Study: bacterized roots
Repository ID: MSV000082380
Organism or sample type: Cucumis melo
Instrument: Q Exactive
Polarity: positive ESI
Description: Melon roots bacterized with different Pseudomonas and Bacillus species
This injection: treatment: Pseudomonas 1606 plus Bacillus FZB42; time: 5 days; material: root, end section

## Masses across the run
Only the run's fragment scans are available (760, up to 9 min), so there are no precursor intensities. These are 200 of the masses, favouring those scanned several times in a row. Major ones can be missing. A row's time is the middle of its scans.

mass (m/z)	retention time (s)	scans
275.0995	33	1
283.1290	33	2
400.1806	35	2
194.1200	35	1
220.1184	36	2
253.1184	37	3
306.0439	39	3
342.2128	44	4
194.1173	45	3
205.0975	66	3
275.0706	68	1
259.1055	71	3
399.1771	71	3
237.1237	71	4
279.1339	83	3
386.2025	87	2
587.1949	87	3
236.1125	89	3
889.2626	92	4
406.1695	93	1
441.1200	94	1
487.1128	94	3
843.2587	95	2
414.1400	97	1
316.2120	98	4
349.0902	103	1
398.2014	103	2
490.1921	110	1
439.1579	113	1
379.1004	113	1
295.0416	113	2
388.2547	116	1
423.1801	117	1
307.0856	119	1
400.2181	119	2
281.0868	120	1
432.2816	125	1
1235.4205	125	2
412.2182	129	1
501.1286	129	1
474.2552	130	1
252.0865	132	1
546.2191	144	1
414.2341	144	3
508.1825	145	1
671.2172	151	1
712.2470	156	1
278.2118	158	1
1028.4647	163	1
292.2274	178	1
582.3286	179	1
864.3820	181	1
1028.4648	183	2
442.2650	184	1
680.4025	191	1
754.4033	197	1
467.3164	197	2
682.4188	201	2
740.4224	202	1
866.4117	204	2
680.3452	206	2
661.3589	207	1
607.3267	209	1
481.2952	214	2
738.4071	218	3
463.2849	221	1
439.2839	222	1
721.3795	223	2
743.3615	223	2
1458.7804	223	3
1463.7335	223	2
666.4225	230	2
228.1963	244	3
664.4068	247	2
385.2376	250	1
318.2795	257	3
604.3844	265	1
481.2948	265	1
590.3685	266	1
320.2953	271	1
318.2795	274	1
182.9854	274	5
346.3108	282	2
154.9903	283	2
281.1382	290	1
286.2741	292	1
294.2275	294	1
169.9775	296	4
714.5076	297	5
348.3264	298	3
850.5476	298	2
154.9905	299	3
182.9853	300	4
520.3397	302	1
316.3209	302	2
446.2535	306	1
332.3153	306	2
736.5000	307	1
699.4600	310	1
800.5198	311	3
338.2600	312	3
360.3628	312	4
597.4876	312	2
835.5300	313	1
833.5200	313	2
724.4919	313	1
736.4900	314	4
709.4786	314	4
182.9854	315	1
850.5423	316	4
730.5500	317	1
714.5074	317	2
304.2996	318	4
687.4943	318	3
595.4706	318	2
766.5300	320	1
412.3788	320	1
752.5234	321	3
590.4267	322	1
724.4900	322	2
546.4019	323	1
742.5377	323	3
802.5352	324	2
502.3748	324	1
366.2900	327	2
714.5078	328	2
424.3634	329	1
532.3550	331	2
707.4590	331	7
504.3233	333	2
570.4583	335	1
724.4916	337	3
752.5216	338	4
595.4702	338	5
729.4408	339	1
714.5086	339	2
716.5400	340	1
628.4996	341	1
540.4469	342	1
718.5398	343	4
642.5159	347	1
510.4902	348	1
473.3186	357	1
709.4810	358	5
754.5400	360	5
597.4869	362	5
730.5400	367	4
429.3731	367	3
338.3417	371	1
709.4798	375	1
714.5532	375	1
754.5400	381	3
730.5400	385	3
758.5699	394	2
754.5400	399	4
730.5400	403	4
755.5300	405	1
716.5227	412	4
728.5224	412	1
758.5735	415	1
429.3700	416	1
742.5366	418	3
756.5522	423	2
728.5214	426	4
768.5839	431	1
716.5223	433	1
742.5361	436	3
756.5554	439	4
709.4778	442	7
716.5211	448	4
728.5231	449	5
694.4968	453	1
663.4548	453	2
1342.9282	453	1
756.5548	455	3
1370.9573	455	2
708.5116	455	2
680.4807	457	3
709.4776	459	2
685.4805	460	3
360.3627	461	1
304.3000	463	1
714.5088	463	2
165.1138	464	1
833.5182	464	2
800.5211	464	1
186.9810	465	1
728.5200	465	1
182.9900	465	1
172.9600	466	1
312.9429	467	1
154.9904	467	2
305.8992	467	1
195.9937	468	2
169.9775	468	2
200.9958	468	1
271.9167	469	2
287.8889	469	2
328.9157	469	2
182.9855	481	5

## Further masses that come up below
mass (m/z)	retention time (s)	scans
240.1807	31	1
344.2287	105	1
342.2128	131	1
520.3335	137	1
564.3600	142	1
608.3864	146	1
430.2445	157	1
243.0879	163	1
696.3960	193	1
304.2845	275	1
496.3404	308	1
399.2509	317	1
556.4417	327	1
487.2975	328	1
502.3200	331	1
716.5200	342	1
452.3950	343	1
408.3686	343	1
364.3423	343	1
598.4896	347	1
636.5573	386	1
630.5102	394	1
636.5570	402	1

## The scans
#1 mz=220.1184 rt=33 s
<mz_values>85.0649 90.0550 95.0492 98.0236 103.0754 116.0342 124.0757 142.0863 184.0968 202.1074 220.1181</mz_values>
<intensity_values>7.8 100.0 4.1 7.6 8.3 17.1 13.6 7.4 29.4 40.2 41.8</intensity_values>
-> Putatively pantothenic acid (C9H17NO5, [M+H]+): CC(C)(CO)C(O)C(=O)NCCC(=O)O. (Organooxygen compounds).
Peak assignments: 85.0649: C5H9O+ loss of C4H9NO4; 90.0550: C3H8NO2+ loss of C6H10O3; 95.0492: C6H7O+; 98.0236: C4H4NO2+; 103.0754: C5H11O2+ loss of C4H7NO3; 116.0342: C4H6NO3+ loss of C5H12O2; 124.0757: C7H10NO+; 142.0863: C7H12NO2+ loss of C2H6O3; 184.0968: C9H14NO3+ loss of 2 H2O; 202.1074: C9H16NO4+ loss of H2O; 220.1181: C9H18NO5+ precursor

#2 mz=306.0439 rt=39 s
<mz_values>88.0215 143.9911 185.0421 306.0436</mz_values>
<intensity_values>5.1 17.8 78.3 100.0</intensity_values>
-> [M+Na]+ of C9H17NO5S2, probably CN(C)C(=S)SC1OC(CO)C(O)C(O)C1O.
Peak assignments: 88.0215: C3H6NS+; 143.9911: C3H7NNaS2+ loss of C6H10O5; 306.0436: C9H17NNaO5S2+ precursor
Ranked candidates for C9H17NO5S2 [M+Na]+: CN(C)C(=S)SC1OC(CO)C(O)C(O)C1O: 75%; something else: 25%

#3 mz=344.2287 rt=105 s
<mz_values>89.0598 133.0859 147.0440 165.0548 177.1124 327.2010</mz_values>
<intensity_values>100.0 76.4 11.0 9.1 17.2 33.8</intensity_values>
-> [M+NH4]+ of C14H30O8: heptaethylene glycol, OCCOCCOCCOCCOCCOCCOCCO. Class: Organooxygen compounds.
Peak assignments: 89.0598: C4H9O2+; 133.0859: C6H13O3+; 147.0440: C9H7O2+; 165.0548: C9H9O3+; 177.1124: C8H17O4+; 327.2010: C14H31O8+ loss of NH3
Ranked candidates for C14H30O8 [M+NH4]+: heptaethylene glycol, OCCOCCOCCOCCOCCOCCOCCO: 95%; something else: 5%

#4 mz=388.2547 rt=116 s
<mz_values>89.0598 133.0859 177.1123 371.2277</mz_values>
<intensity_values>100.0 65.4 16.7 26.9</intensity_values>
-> [M+NH4]+ of C16H34O9: Octaethylene glycol, OCCOCCOCCOCCOCCOCCOCCOCCO. Class: Organooxygen compounds.
Peak assignments: 89.0598: C4H9O2+; 133.0859: C6H13O3+; 177.1123: C8H17O4+; 371.2277: C16H35O9+ loss of NH3
Ranked candidates for C16H34O9 [M+NH4]+: Octaethylene glycol, OCCOCCOCCOCCOCCOCCOCCOCCO: 91%; something else: 9%

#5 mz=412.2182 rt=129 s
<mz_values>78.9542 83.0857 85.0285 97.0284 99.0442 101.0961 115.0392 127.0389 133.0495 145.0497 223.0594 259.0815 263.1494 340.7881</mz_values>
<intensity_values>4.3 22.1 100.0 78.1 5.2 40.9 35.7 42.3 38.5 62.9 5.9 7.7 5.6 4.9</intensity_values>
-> Likely 3-Hexenylvicianoside, CCC=CCCOC1OC(COC2OCC(O)C(O)C2O)C(O)C(O)C1O or a close isomer (C17H30O10, [M+NH4]+). Class: Fatty Acyls.
Peak assignments: 83.0857: C6H11+; 85.0285: C4H5O2+; 97.0284: C5H5O2+; 99.0442: C5H7O2+; 101.0961: C6H13O+; 115.0392: C5H7O3+; 127.0389: C6H7O3+; 133.0495: C5H9O4+; 145.0497: C6H9O4+; 223.0594: C11H11O5+; 263.1494: C12H23O6+ loss of C5H11NO4
Ranked candidates for C17H30O10 [M+NH4]+: 3-Hexenylvicianoside, CCC=CCCOC1OC(COC2OCC(O)C(O)C2O)C(O)C(O)C1O: 39%; CCC=CCCOC1OC(COC2OC(CO)C(O)C2O)C(O)C(O)C1O: 9%; CCC=CCCOC1OC(COC2OCC(O)(CO)C2O)C(O)C(O)C1O: 4%; something else: 48%

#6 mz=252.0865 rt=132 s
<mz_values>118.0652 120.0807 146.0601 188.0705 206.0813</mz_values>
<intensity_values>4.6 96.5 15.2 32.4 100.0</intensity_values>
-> [M+H]+ of C12H13NO5, probably n-carboxyacetyl-d-phenylalanine, O=C(O)CC(=O)NC(Cc1ccccc1)C(=O)O. Class: Carboxylic acids and derivatives.
Peak assignments: 118.0652: C8H8N+ loss of C4H6O5; 120.0807: C8H10N+ phenylalanine immonium; 146.0601: C9H8NO+ loss of C3H6O4; 188.0705: C11H10NO2+ loss of CH2O2 + H2O; 206.0813: C11H12NO3+ loss of CH2O2
Ranked candidates for C12H13NO5 [M+H]+: n-carboxyacetyl-d-phenylalanine, O=C(O)CC(=O)NC(Cc1ccccc1)C(=O)O: 75%; something else: 25%

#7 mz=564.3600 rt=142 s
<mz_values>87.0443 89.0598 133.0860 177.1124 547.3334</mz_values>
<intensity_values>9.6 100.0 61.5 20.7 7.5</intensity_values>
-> dodecaethylene glycol, C24H50O13, [M+NH4]+, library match (level 2). SMILES C(COCCOCCOCCOCCOCCOCCOCCO)OCCOCCOCCOCCO. Belongs to Organooxygen compounds.
Peak assignments: 87.0443: C4H7O2+; 89.0598: C4H9O2+; 133.0860: C6H13O3+; 177.1124: C8H17O4+; 547.3334: C24H51O13+ loss of NH3

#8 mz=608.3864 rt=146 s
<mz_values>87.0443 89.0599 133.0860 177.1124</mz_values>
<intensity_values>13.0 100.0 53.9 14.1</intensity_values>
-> [M+NH4]+ of C26H54O14: HO-PEG13-OH, OCCOCCOCCOCCOCCOCCOCCOCCOCCOCCOCCOCCOCCO. Class: Organooxygen compounds.
Peak assignments: 87.0443: C4H7O2+; 89.0599: C4H9O2+; 133.0860: C6H13O3+; 177.1124: C8H17O4+
Ranked candidates for C26H54O14 [M+NH4]+: HO-PEG13-OH, OCCOCCOCCOCCOCCOCCOCCOCCOCCOCCOCCOCCOCCO: 96%; something else: 4%

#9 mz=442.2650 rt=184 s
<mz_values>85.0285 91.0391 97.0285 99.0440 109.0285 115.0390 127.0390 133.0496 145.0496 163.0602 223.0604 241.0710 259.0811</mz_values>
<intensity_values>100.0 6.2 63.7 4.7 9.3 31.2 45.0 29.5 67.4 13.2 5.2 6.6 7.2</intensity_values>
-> Putatively 2-octoxy-6-[[(2S,3R,4S,5R)-3,4,5-trihydroxyoxan-2-yl]oxymethyl]oxane-3,4,5-triol (C19H36O10, [M+NH4]+): CCCCCCCCOC1OC(COC2OCC(O)C(O)C2O)C(O)C(O)C1O Stereochemistry is not determined. Class: Lipids and lipid-like molecules / Fatty Acyls.
Peak assignments: 85.0285: C4H5O2+; 91.0391: C3H7O3+; 97.0285: C5H5O2+; 99.0440: C5H7O2+; 109.0285: C6H5O2+; 115.0390: C5H7O3+; 127.0390: C6H7O3+; 133.0496: C5H9O4+; 145.0496: C6H9O4+; 163.0602: C6H11O5+; 223.0604: C11H11O5+; 241.0710: C11H13O6+

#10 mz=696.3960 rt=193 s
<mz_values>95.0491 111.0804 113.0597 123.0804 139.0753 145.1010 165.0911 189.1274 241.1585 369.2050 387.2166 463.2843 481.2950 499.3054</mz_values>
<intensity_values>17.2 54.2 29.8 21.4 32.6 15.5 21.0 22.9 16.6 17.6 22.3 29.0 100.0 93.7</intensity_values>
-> [M+NH4]+ of C36H54O12. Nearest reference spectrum arvenin III, CC(C)(O)C=CC(=O)C(C)(O)C1C(O)CC2(C)C3CC=C4C(CC(OC5OC(CO)C(O)C(O)C5O)C(=O)C4(C)C)C3(C)C(=O)CC12C; the fit is partial, so an isomer is as likely. Compound class: Lipids and lipid-like molecules / Steroids and steroid derivatives.
Peak assignments: 95.0491: C6H7O+; 111.0804: C7H11O+; 113.0597: C6H9O2+; 123.0804: C8H11O+; 139.0753: C8H11O2+; 145.1010: C11H13+; 189.1274: C13H17O+; 241.1585: C17H21O+; 369.2050: C23H29O4+; 387.2166: C23H31O5+; 499.3054: C30H43O6+ loss of C6H15NO6

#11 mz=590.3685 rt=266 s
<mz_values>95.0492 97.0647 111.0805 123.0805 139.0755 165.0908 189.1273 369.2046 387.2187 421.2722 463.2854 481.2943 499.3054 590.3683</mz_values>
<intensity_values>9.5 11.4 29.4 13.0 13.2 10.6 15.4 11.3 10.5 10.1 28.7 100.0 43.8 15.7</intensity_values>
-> [M+NH4]+ of C33H48O8; best candidate, uncertain: CCC(=O)OC(C)(C)C=CC(=O)C(C)(O)C1C(O)CC2(C)C3CC=C4C(CC(O)C(=O)C4(C)C)C3(C)C(=O)CC12C. Class: Steroids and steroid derivatives.
Peak assignments: 95.0492: C6H7O+; 97.0647: C6H9O+; 111.0805: C7H11O+; 123.0805: C8H11O+; 139.0755: C8H11O2+; 165.0908: C10H13O2+; 189.1273: C13H17O+; 369.2046: C23H29O4+; 463.2854: C30H39O4+; 481.2943: C30H41O5+; 499.3054: C30H43O6+ loss of C3H9NO2; 590.3683: C33H52NO8+ precursor
Ranked candidates for C33H48O8 [M+NH4]+: CCC(=O)OC(C)(C)C=CC(=O)C(C)(O)C1C(O)CC2(C)C3CC=C4C(CC(O)C(=O)C4(C)C)C3(C)C(=O)CC12C: 61%; something else: 39%

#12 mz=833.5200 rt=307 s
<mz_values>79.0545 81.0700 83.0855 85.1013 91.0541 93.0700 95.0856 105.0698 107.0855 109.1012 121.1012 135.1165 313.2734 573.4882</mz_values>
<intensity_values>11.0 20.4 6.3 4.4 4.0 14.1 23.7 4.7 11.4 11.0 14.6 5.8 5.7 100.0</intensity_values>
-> Tentatively the lipid PI 34:3 (C43H77O13P, [M+H]+).
Peak assignments: 79.0545: C6H7+; 81.0700: C6H9+; 83.0855: C6H11+; 85.1013: C6H13+; 91.0541: C7H7+; 93.0700: C7H9+; 95.0856: C7H11+; 105.0698: C8H9+; 107.0855: C8H11+; 109.1012: C8H13+; 121.1012: C9H13+; 135.1165: C10H15+; 313.2734: C19H37O3+; 573.4882: C37H65O4+

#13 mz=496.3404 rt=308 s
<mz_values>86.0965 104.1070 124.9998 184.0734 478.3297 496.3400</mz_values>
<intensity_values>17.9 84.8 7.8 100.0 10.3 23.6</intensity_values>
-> Fragments are those of a lysophosphatidylcholine. Mass fits LPC 16:0, C24H50NO7P, as [M+H]+. The spectrum gives chain length, not branching or attachment site.
Peak assignments: 86.0965: C5H12N+; 104.1070: C5H14NO+; 124.9998: C2H6O4P+; 184.0734: C5H15NO4P+; 478.3297: C24H49NO6P+ loss of H2O; 496.3400: C24H51NO7P+ precursor

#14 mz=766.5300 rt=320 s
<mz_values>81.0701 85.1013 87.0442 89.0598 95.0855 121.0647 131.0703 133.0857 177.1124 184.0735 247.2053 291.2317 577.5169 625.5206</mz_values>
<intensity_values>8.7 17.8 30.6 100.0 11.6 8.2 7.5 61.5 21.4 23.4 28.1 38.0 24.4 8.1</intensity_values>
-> [M+NH4]+ of C39H72O13; a weak lead is CCCCCCCCCc1ccc(OCCOCCOCCOCCOCCOCCOCCOCCOCCOCCOCCOCCO)cc1 or something close to it.
Peak assignments: 81.0701: C6H9+; 85.1013: C6H13+; 87.0442: C4H7O2+; 89.0598: C4H9O2+; 95.0855: C7H11+; 121.0647: C8H9O+; 131.0703: C6H11O3+; 133.0857: C6H13O3+; 177.1124: C8H17O4+; 247.2053: C17H27O+; 291.2317: C19H31O2+; 577.5169: C37H69O4+ loss of C2H7NO9
Ranked candidates for C39H72O13 [M+NH4]+: CCCCCCCCCc1ccc(OCCOCCOCCOCCOCCOCCOCCOCCOCCOCCOCCOCCO)cc1: 32%; CCCCCCC(C)(C)c1ccc(OCCOCCOCCOCCOCCOCCOCCOCCOCCOCCOCCOCCO)cc1: 4%; something else: 64%

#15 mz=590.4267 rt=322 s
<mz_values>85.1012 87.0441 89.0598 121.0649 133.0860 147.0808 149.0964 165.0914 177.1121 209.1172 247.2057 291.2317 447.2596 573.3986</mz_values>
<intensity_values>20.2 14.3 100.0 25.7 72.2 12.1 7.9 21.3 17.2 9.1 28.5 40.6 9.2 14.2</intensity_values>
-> [M+NH4]+ of C31H56O9; a weak lead is CCCCCCCCCc1ccc(OCCOCCOCCOCCOCCOCCOCCOCCO)cc1 or something close to it. Class: Phenol ethers.
Peak assignments: 85.1012: C6H13+; 87.0441: C4H7O2+; 121.0649: C8H9O+; 147.0808: C10H11O+; 149.0964: C10H13O+; 165.0914: C10H13O2+; 209.1172: C12H17O3+; 247.2057: C17H27O+; 291.2317: C19H31O2+; 447.2596: C22H39O9+ loss of C9H21N; 573.3986: C31H57O9+ loss of NH3
Ranked candidates for C31H56O9 [M+NH4]+: CCCCCCCCCc1ccc(OCCOCCOCCOCCOCCOCCOCCOCCO)cc1: 30%; CCCCCCC(C)(C)c1ccc(OCCOCCOCCOCCOCCOCCOCCOCCO)cc1: 20%; something else: 50%

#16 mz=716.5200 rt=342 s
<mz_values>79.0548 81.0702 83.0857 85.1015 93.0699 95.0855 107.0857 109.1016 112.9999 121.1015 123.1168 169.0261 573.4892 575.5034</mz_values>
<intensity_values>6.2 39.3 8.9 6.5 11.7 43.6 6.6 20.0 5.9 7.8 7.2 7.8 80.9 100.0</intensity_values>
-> Fragments are those of a phosphatidylethanolamine. Mass fits PE 34:2, C39H74NO8P, as [M+H]+.
Peak assignments: 79.0548: C6H7+; 81.0702: C6H9+; 83.0857: C6H11+; 85.1015: C6H13+; 93.0699: C7H9+; 95.0855: C7H11+; 107.0857: C8H11+; 109.1016: C8H13+; 112.9999: CH6O4P+; 121.1015: C9H13+; 123.1168: C9H15+; 169.0261: C4H10O5P+; 573.4892: C37H65O4+; 575.5034: C37H67O4+ loss of C2H8NO4P

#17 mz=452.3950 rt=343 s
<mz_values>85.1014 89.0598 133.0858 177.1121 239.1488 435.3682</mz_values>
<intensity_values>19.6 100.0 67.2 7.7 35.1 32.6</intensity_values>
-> Likely CCCCCCCCCCCCCCOCCOCCOCCOCCOCCO or a close isomer (C24H50O6, [M+NH4]+). Class: Organooxygen compounds.
Peak assignments: 85.1014: C6H13+; 239.1488: C10H23O6+; 435.3682: C24H51O6+ loss of NH3

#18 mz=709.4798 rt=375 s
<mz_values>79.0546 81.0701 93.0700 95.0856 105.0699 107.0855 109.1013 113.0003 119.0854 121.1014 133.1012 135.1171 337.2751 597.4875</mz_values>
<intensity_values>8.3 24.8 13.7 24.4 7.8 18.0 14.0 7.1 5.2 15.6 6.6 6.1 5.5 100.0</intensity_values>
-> [M+H]+ of C40H69O8P; a weak lead is CCC=CCC=CCC=CCCCCCCCC(=O)OC(COC(=O)CCCCCCCC=CCC=CCCCCC)COP(=O)(O)OC or something close to it. Class: Glycerophospholipids.
Peak assignments: 79.0546: C6H7+; 81.0701: C6H9+; 93.0700: C7H9+; 95.0856: C7H11+; 105.0699: C8H9+; 107.0855: C8H11+; 109.1013: C8H13+; 113.0003: CH6O4P+; 119.0854: C9H11+; 121.1014: C9H13+; 133.1012: C10H13+; 135.1171: C10H15+; 337.2751: C21H37O3+; 597.4875: C39H65O4+ loss of CH5O4P

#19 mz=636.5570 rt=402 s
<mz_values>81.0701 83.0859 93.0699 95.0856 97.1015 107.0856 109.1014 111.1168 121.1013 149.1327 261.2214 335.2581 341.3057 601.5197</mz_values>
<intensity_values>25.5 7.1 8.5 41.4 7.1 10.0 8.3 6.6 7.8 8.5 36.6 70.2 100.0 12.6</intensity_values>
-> Fragments are those of a diacylglycerol. Mass fits DG 18:0_18:3, C39H70O5, as [M+NH4]+.
Peak assignments: 81.0701: C6H9+; 83.0859: C6H11+; 93.0699: C7H9+; 95.0856: C7H11+; 97.1015: C7H13+; 107.0856: C8H11+; 109.1014: C8H13+; 111.1168: C8H15+; 121.1013: C9H13+; 149.1327: C11H17+; 261.2214: C18H29O+; 335.2581: C21H35O3+; 341.3057: C21H41O3+; 601.5197: C39H69O4+ loss of H2O + NH3

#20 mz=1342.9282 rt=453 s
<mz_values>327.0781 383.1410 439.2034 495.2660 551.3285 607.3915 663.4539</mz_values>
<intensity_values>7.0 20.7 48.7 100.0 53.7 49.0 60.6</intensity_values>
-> [2M+NH4]+ of C42H63O4P; best candidate, uncertain: Tris(2,4-di-tert-butylphenyl)phosphate, CC(C)(C)c1ccc(OP(=O)(Oc2ccc(C(C)(C)C)cc2C(C)(C)C)Oc2ccc(C(C)(C)C)cc2C(C)(C)C)c(C(C)(C)C)c1. This ion alone may not settle the call.
Peak assignments: 327.0781: C18H16O4P+; 383.1410: C22H24O4P+; 439.2034: C26H32O4P+; 495.2660: C30H40O4P+

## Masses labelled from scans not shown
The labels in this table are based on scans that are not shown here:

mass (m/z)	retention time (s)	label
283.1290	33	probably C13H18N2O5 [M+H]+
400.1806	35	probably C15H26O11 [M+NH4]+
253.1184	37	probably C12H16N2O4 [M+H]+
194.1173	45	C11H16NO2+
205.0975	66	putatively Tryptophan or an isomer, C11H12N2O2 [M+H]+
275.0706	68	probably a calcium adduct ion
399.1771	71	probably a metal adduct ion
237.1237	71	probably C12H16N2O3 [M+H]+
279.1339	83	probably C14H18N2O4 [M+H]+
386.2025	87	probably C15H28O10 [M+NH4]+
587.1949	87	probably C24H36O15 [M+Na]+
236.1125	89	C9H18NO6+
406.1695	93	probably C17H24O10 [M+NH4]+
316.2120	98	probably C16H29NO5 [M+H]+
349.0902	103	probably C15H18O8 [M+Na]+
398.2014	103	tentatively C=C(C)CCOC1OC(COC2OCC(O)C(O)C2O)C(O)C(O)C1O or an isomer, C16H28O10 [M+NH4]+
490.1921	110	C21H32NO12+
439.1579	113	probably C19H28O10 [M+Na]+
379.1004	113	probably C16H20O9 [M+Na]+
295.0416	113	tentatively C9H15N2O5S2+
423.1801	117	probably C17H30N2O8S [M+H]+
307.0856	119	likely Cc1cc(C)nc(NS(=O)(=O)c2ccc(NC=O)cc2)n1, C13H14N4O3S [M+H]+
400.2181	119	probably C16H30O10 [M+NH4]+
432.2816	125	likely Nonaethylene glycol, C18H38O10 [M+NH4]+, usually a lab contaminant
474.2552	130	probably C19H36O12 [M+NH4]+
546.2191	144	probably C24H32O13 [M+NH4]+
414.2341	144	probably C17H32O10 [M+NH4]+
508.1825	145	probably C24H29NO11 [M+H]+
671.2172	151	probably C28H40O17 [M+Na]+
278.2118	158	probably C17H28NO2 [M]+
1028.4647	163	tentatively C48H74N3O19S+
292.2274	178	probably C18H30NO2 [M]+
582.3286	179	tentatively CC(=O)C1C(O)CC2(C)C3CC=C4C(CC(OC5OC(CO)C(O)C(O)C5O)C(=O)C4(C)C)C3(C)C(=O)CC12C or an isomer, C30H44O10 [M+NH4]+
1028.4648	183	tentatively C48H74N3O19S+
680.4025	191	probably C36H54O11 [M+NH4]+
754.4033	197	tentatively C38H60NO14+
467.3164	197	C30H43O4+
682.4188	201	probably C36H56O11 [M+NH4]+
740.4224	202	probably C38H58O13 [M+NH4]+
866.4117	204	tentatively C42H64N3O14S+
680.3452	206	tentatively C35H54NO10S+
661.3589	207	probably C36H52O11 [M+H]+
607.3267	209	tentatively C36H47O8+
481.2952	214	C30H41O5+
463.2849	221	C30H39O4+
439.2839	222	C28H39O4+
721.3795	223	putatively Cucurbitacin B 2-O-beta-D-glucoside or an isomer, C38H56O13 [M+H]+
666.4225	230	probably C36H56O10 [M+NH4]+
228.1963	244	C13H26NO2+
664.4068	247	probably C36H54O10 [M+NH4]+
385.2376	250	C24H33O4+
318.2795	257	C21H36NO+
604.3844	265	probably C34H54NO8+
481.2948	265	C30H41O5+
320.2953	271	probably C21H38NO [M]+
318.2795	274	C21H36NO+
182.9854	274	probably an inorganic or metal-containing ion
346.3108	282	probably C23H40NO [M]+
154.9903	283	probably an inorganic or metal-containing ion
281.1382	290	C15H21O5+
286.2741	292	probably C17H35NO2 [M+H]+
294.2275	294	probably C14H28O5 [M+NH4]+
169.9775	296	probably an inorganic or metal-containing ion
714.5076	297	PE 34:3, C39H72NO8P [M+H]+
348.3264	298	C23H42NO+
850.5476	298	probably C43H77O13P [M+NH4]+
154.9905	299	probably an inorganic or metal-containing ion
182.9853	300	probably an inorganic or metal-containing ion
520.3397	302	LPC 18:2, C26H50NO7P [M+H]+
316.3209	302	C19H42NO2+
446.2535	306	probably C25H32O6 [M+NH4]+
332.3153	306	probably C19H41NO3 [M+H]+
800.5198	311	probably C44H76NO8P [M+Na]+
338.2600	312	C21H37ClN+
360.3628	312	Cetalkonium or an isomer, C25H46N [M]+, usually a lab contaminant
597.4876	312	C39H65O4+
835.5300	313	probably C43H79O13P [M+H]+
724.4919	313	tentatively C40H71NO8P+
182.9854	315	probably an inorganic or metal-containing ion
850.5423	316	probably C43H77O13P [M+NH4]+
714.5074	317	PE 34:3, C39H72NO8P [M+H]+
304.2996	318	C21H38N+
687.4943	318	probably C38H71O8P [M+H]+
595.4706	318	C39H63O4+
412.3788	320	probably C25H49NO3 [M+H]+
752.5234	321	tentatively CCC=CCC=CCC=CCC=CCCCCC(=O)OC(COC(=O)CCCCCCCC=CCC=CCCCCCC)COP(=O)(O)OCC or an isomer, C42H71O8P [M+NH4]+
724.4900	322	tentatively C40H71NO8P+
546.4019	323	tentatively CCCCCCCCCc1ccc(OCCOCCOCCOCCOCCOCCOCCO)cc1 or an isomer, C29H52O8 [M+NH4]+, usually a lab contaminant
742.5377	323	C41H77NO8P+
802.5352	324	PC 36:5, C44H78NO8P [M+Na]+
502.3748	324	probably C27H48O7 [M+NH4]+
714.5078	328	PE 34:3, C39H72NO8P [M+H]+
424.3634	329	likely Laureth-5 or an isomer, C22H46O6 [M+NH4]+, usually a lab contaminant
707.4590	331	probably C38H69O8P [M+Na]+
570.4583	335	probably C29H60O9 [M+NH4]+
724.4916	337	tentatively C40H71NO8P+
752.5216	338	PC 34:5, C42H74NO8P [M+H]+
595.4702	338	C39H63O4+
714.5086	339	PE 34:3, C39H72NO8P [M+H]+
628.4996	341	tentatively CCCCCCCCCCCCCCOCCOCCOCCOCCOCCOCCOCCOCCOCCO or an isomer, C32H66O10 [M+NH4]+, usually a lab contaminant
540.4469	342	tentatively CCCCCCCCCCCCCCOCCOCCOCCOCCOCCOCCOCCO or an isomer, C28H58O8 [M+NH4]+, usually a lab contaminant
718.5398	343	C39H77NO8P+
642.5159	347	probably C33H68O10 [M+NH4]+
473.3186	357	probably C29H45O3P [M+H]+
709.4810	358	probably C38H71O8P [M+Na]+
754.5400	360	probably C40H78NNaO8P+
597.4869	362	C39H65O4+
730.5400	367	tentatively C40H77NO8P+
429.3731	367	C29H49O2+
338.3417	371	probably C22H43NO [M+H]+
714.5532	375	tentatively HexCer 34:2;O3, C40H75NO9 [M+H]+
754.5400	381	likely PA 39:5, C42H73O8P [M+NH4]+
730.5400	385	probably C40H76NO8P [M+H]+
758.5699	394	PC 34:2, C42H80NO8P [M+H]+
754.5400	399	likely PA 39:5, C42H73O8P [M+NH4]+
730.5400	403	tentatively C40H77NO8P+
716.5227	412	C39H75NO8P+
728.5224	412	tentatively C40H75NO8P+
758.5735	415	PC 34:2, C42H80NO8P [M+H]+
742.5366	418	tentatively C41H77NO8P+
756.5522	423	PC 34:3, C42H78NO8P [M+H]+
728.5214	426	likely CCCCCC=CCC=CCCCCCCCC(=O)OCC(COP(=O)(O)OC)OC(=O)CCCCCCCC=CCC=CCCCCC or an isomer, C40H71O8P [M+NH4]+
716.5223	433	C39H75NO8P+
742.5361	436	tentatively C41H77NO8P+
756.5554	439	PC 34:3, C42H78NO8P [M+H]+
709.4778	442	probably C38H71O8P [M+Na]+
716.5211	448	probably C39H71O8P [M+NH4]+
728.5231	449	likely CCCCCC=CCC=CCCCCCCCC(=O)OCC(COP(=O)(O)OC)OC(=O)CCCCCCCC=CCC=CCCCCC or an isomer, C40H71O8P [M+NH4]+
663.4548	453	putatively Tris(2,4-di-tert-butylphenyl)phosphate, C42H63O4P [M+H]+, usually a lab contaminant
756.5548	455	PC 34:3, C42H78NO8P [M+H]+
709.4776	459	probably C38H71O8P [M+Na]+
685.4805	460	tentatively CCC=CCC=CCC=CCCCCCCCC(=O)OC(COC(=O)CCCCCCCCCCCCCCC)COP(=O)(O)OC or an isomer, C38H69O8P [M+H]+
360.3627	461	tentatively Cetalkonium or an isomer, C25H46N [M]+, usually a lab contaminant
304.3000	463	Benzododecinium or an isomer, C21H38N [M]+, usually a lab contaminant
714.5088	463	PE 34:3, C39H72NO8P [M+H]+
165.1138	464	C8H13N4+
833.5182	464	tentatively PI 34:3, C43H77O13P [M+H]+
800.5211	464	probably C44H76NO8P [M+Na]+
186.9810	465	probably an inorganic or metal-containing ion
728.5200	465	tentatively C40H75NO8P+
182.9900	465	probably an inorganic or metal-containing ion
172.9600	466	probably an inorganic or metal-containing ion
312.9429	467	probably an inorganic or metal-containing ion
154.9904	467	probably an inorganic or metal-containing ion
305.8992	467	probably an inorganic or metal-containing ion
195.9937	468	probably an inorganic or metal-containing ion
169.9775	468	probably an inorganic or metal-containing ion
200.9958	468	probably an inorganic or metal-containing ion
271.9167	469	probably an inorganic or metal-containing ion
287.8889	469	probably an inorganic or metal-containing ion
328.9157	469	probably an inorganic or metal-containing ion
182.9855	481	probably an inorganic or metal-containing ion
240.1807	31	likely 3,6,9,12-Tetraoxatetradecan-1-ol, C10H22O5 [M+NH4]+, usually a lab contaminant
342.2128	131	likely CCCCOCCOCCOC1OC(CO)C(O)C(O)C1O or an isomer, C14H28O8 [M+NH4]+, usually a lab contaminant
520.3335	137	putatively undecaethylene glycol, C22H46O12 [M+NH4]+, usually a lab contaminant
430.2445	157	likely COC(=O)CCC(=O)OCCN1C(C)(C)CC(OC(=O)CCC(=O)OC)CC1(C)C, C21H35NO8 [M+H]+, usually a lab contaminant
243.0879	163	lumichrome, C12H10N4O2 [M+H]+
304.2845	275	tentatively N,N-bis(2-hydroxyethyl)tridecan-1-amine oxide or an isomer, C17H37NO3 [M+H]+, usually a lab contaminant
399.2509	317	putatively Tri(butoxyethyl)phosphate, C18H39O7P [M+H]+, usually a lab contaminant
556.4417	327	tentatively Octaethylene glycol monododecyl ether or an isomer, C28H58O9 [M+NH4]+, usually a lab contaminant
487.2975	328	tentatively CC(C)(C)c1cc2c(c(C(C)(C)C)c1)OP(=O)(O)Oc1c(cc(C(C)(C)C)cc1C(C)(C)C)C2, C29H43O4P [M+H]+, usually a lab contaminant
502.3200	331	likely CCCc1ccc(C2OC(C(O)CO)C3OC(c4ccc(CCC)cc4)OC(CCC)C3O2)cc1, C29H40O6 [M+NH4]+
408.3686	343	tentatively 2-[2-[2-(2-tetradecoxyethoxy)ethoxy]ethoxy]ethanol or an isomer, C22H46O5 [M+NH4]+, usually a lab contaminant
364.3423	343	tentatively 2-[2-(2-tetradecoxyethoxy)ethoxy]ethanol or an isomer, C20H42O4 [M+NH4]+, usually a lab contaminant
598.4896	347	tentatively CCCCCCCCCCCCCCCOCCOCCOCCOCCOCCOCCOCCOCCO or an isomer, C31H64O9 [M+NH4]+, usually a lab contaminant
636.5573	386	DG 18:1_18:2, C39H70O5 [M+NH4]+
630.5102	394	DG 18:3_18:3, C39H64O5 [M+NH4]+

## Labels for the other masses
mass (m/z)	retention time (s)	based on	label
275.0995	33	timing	probably [M+Na]+ of the molecule that gives 253.1184 (C12H16N2O4)
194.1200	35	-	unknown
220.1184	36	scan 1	putatively pantothenic acid, C9H17NO5 [M+H]+
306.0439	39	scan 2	likely CN(C)C(=S)SC1OC(CO)C(O)C(O)C1O, C9H17NO5S2 [M+Na]+
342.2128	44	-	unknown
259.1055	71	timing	probably [M+Na]+ of the molecule that gives 237.1237 (C12H16N2O3)
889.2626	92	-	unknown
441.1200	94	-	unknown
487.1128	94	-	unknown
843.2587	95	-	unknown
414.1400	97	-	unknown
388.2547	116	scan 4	Octaethylene glycol, C16H34O9 [M+NH4]+, usually a lab contaminant
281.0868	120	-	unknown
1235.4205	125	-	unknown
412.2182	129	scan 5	likely 3-Hexenylvicianoside or an isomer, C17H30O10 [M+NH4]+
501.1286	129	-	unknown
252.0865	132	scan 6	likely n-carboxyacetyl-d-phenylalanine, C12H13NO5 [M+H]+
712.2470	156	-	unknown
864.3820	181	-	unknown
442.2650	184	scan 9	putatively 2-octoxy-6-[[(2S,3R,4S,5R)-3,4,5-trihydroxyoxan-2-yl]oxymethyl]oxane-3,4,5-triol or an isomer, C19H36O10 [M+NH4]+
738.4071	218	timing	probably [M+NH4]+ of the molecule that gives 721.3795 (putatively Cucurbitacin B 2-O-beta-D-glucoside or an isomer)
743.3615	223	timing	probably [M+Na]+ of the molecule that gives 721.3795 (putatively Cucurbitacin B 2-O-beta-D-glucoside or an isomer)
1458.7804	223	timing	probably [2M+NH4]+ of the molecule that gives 721.3795 (putatively Cucurbitacin B 2-O-beta-D-glucoside or an isomer)
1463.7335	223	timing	probably [2M+Na]+ of the molecule that gives 721.3795 (putatively Cucurbitacin B 2-O-beta-D-glucoside or an isomer)
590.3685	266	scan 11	tentatively CCC(=O)OC(C)(C)C=CC(=O)C(C)(O)C1C(O)CC2(C)C3CC=C4C(CC(O)C(=O)C4(C)C)C3(C)C(=O)CC12C, C33H48O8 [M+NH4]+
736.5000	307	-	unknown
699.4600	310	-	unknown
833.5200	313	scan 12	tentatively PI 34:3, C43H77O13P [M+H]+
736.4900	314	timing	probably [M+Na]+ of the molecule that gives 714.5074 (PE 34:3)
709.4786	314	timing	probably [M+Na]+ of the molecule that gives 687.4943 (C38H71O8P)
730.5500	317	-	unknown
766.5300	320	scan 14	tentatively CCCCCCCCCc1ccc(OCCOCCOCCOCCOCCOCCOCCOCCOCCOCCOCCOCCO)cc1 or an isomer, C39H72O13 [M+NH4]+, usually a lab contaminant
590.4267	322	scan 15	tentatively CCCCCCCCCc1ccc(OCCOCCOCCOCCOCCOCCOCCOCCO)cc1 or an isomer, C31H56O9 [M+NH4]+, usually a lab contaminant
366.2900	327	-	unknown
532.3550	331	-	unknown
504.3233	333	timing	probably [M+NH4]+ of the molecule that gives 487.2975 (C29H43O4P), usually a lab contaminant
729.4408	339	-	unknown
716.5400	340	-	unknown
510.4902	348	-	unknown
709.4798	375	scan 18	tentatively CCC=CCC=CCC=CCCCCCCCC(=O)OC(COC(=O)CCCCCCCC=CCC=CCCCCC)COP(=O)(O)OC or an isomer, C40H69O8P [M+H]+
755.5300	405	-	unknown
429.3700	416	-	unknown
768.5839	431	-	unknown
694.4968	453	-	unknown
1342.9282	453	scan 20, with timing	probably [2M+NH4]+ of the molecule that gives 663.4548 (putatively Tris(2,4-di-tert-butylphenyl)phosphate), usually a lab contaminant
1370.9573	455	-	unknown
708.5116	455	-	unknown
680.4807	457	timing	probably [M+NH4]+ of the molecule that gives 663.4548 (putatively Tris(2,4-di-tert-butylphenyl)phosphate), usually a lab contaminant
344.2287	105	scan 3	heptaethylene glycol, C14H30O8 [M+NH4]+, usually a lab contaminant
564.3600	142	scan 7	putatively dodecaethylene glycol, C24H50O13 [M+NH4]+, usually a lab contaminant
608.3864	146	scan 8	HO-PEG13-OH, C26H54O14 [M+NH4]+, usually a lab contaminant
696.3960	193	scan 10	tentatively arvenin III or an isomer, C36H54O12 [M+NH4]+
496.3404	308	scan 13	LPC 16:0, C24H50NO7P [M+H]+
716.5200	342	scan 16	PE 34:2, C39H74NO8P [M+H]+
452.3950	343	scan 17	likely CCCCCCCCCCCCCCOCCOCCOCCOCCOCCO or an isomer, C24H50O6 [M+NH4]+, usually a lab contaminant
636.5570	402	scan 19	DG 18:0_18:3, C39H70O5 [M+NH4]+

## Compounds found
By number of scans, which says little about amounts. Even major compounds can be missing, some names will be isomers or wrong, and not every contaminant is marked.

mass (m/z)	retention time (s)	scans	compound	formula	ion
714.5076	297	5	PE 34:3	C39H72NO8P	[M+H]+
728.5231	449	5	likely CCCCCC=CCC=CCCCCCCCC(=O)OCC(COP(=O)(O)OC)OC(=O)CCCCCCCC=CCC=CCCCCC or an isomer	C40H71O8P	[M+NH4]+
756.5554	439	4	PC 34:3	C42H78NO8P	[M+H]+
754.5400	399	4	likely PA 39:5	C42H73O8P	[M+NH4]+
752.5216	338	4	PC 34:5	C42H74NO8P	[M+H]+
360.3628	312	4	Cetalkonium or an isomer, usually a lab contaminant	C25H46N	[M]+
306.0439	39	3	likely CN(C)C(=S)SC1OC(CO)C(O)C(O)C1O	C9H17NO5S2	[M+Na]+
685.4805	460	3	tentatively CCC=CCC=CCC=CCCCCCCCC(=O)OC(COC(=O)CCCCCCCCCCCCCCC)COP(=O)(O)OC or an isomer	C38H69O8P	[M+H]+
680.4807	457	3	putatively Tris(2,4-di-tert-butylphenyl)phosphate, usually a lab contaminant	C42H63O4P	probably [M+NH4]+
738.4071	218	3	putatively Cucurbitacin B 2-O-beta-D-glucoside or an isomer	C38H56O13	probably [M+NH4]+
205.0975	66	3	putatively Tryptophan or an isomer	C11H12N2O2	[M+H]+
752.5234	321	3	tentatively CCC=CCC=CCC=CCC=CCCCCC(=O)OC(COC(=O)CCCCCCCC=CCC=CCCCCCC)COP(=O)(O)OCC or an isomer	C42H71O8P	[M+NH4]+
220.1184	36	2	putatively pantothenic acid	C9H17NO5	[M+H]+
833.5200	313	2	tentatively PI 34:3	C43H77O13P	[M+H]+
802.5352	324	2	PC 36:5	C44H78NO8P	[M+Na]+
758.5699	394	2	PC 34:2	C42H80NO8P	[M+H]+
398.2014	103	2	tentatively C=C(C)CCOC1OC(COC2OCC(O)C(O)C2O)C(O)C(O)C1O or an isomer	C16H28O10	[M+NH4]+
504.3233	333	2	tentatively CC(C)(C)c1cc2c(c(C(C)(C)C)c1)OP(=O)(O)Oc1c(cc(C(C)(C)C)cc1C(C)(C)C)C2, usually a lab contaminant	C29H43O4P	probably [M+NH4]+
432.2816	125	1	likely Nonaethylene glycol, usually a lab contaminant	C18H38O10	[M+NH4]+
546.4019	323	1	tentatively CCCCCCCCCc1ccc(OCCOCCOCCOCCOCCOCCOCCO)cc1 or an isomer, usually a lab contaminant	C29H52O8	[M+NH4]+
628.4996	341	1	tentatively CCCCCCCCCCCCCCOCCOCCOCCOCCOCCOCCOCCOCCOCCO or an isomer, usually a lab contaminant	C32H66O10	[M+NH4]+
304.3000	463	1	Benzododecinium or an isomer, usually a lab contaminant	C21H38N	[M]+
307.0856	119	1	likely Cc1cc(C)nc(NS(=O)(=O)c2ccc(NC=O)cc2)n1	C13H14N4O3S	[M+H]+
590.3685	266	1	tentatively CCC(=O)OC(C)(C)C=CC(=O)C(C)(O)C1C(O)CC2(C)C3CC=C4C(CC(O)C(=O)C4(C)C)C3(C)C(=O)CC12C	C33H48O8	[M+NH4]+
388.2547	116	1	Octaethylene glycol, usually a lab contaminant	C16H34O9	[M+NH4]+
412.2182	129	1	likely 3-Hexenylvicianoside or an isomer	C17H30O10	[M+NH4]+
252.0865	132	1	likely n-carboxyacetyl-d-phenylalanine	C12H13NO5	[M+H]+
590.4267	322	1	tentatively CCCCCCCCCc1ccc(OCCOCCOCCOCCOCCOCCOCCOCCO)cc1 or an isomer, usually a lab contaminant	C31H56O9	[M+NH4]+
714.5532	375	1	tentatively HexCer 34:2;O3	C40H75NO9	[M+H]+
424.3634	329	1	likely Laureth-5 or an isomer, usually a lab contaminant	C22H46O6	[M+NH4]+
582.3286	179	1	tentatively CC(=O)C1C(O)CC2(C)C3CC=C4C(CC(OC5OC(CO)C(O)C(O)C5O)C(=O)C4(C)C)C3(C)C(=O)CC12C or an isomer	C30H44O10	[M+NH4]+
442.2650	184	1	putatively 2-octoxy-6-[[(2S,3R,4S,5R)-3,4,5-trihydroxyoxan-2-yl]oxymethyl]oxane-3,4,5-triol or an isomer	C19H36O10	[M+NH4]+
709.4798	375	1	tentatively CCC=CCC=CCC=CCCCCCCCC(=O)OC(COC(=O)CCCCCCCC=CCC=CCCCCC)COP(=O)(O)OC or an isomer	C40H69O8P	[M+H]+
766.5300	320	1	tentatively CCCCCCCCCc1ccc(OCCOCCOCCOCCOCCOCCOCCOCCOCCOCCOCCOCCO)cc1 or an isomer, usually a lab contaminant	C39H72O13	[M+NH4]+
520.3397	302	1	LPC 18:2	C26H50NO7P	[M+H]+
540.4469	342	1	tentatively CCCCCCCCCCCCCCOCCOCCOCCOCCOCCOCCOCCO or an isomer, usually a lab contaminant	C28H58O8	[M+NH4]+
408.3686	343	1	tentatively 2-[2-[2-(2-tetradecoxyethoxy)ethoxy]ethoxy]ethanol or an isomer, usually a lab contaminant	C22H46O5	[M+NH4]+
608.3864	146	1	HO-PEG13-OH, usually a lab contaminant	C26H54O14	[M+NH4]+
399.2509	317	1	putatively Tri(butoxyethyl)phosphate, usually a lab contaminant	C18H39O7P	[M+H]+
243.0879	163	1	lumichrome	C12H10N4O2	[M+H]+
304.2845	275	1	tentatively N,N-bis(2-hydroxyethyl)tridecan-1-amine oxide or an isomer, usually a lab contaminant	C17H37NO3	[M+H]+
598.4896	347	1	tentatively CCCCCCCCCCCCCCCOCCOCCOCCOCCOCCOCCOCCOCCO or an isomer, usually a lab contaminant	C31H64O9	[M+NH4]+
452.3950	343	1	likely CCCCCCCCCCCCCCOCCOCCOCCOCCOCCO or an isomer, usually a lab contaminant	C24H50O6	[M+NH4]+
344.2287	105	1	heptaethylene glycol, usually a lab contaminant	C14H30O8	[M+NH4]+
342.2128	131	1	likely CCCCOCCOCCOC1OC(CO)C(O)C(O)C1O or an isomer, usually a lab contaminant	C14H28O8	[M+NH4]+
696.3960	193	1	tentatively arvenin III or an isomer	C36H54O12	[M+NH4]+
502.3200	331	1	likely CCCc1ccc(C2OC(C(O)CO)C3OC(c4ccc(CCC)cc4)OC(CCC)C3O2)cc1	C29H40O6	[M+NH4]+
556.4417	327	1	tentatively Octaethylene glycol monododecyl ether or an isomer, usually a lab contaminant	C28H58O9	[M+NH4]+
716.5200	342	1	PE 34:2	C39H74NO8P	[M+H]+
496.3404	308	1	LPC 16:0	C24H50NO7P	[M+H]+
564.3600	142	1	putatively dodecaethylene glycol, usually a lab contaminant	C24H50O13	[M+NH4]+
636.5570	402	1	DG 18:0_18:3	C39H70O5	[M+NH4]+
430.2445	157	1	likely COC(=O)CCC(=O)OCCN1C(C)(C)CC(OC(=O)CCC(=O)OC)CC1(C)C, usually a lab contaminant	C21H35NO8	[M+H]+
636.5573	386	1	DG 18:1_18:2	C39H70O5	[M+NH4]+
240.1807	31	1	likely 3,6,9,12-Tetraoxatetradecan-1-ol, usually a lab contaminant	C10H22O5	[M+NH4]+
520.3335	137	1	putatively undecaethylene glycol, usually a lab contaminant	C22H46O12	[M+NH4]+
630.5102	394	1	DG 18:3_18:3	C39H64O5	[M+NH4]+
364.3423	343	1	tentatively 2-[2-(2-tetradecoxyethoxy)ethoxy]ethanol or an isomer, usually a lab contaminant	C20H42O4	[M+NH4]+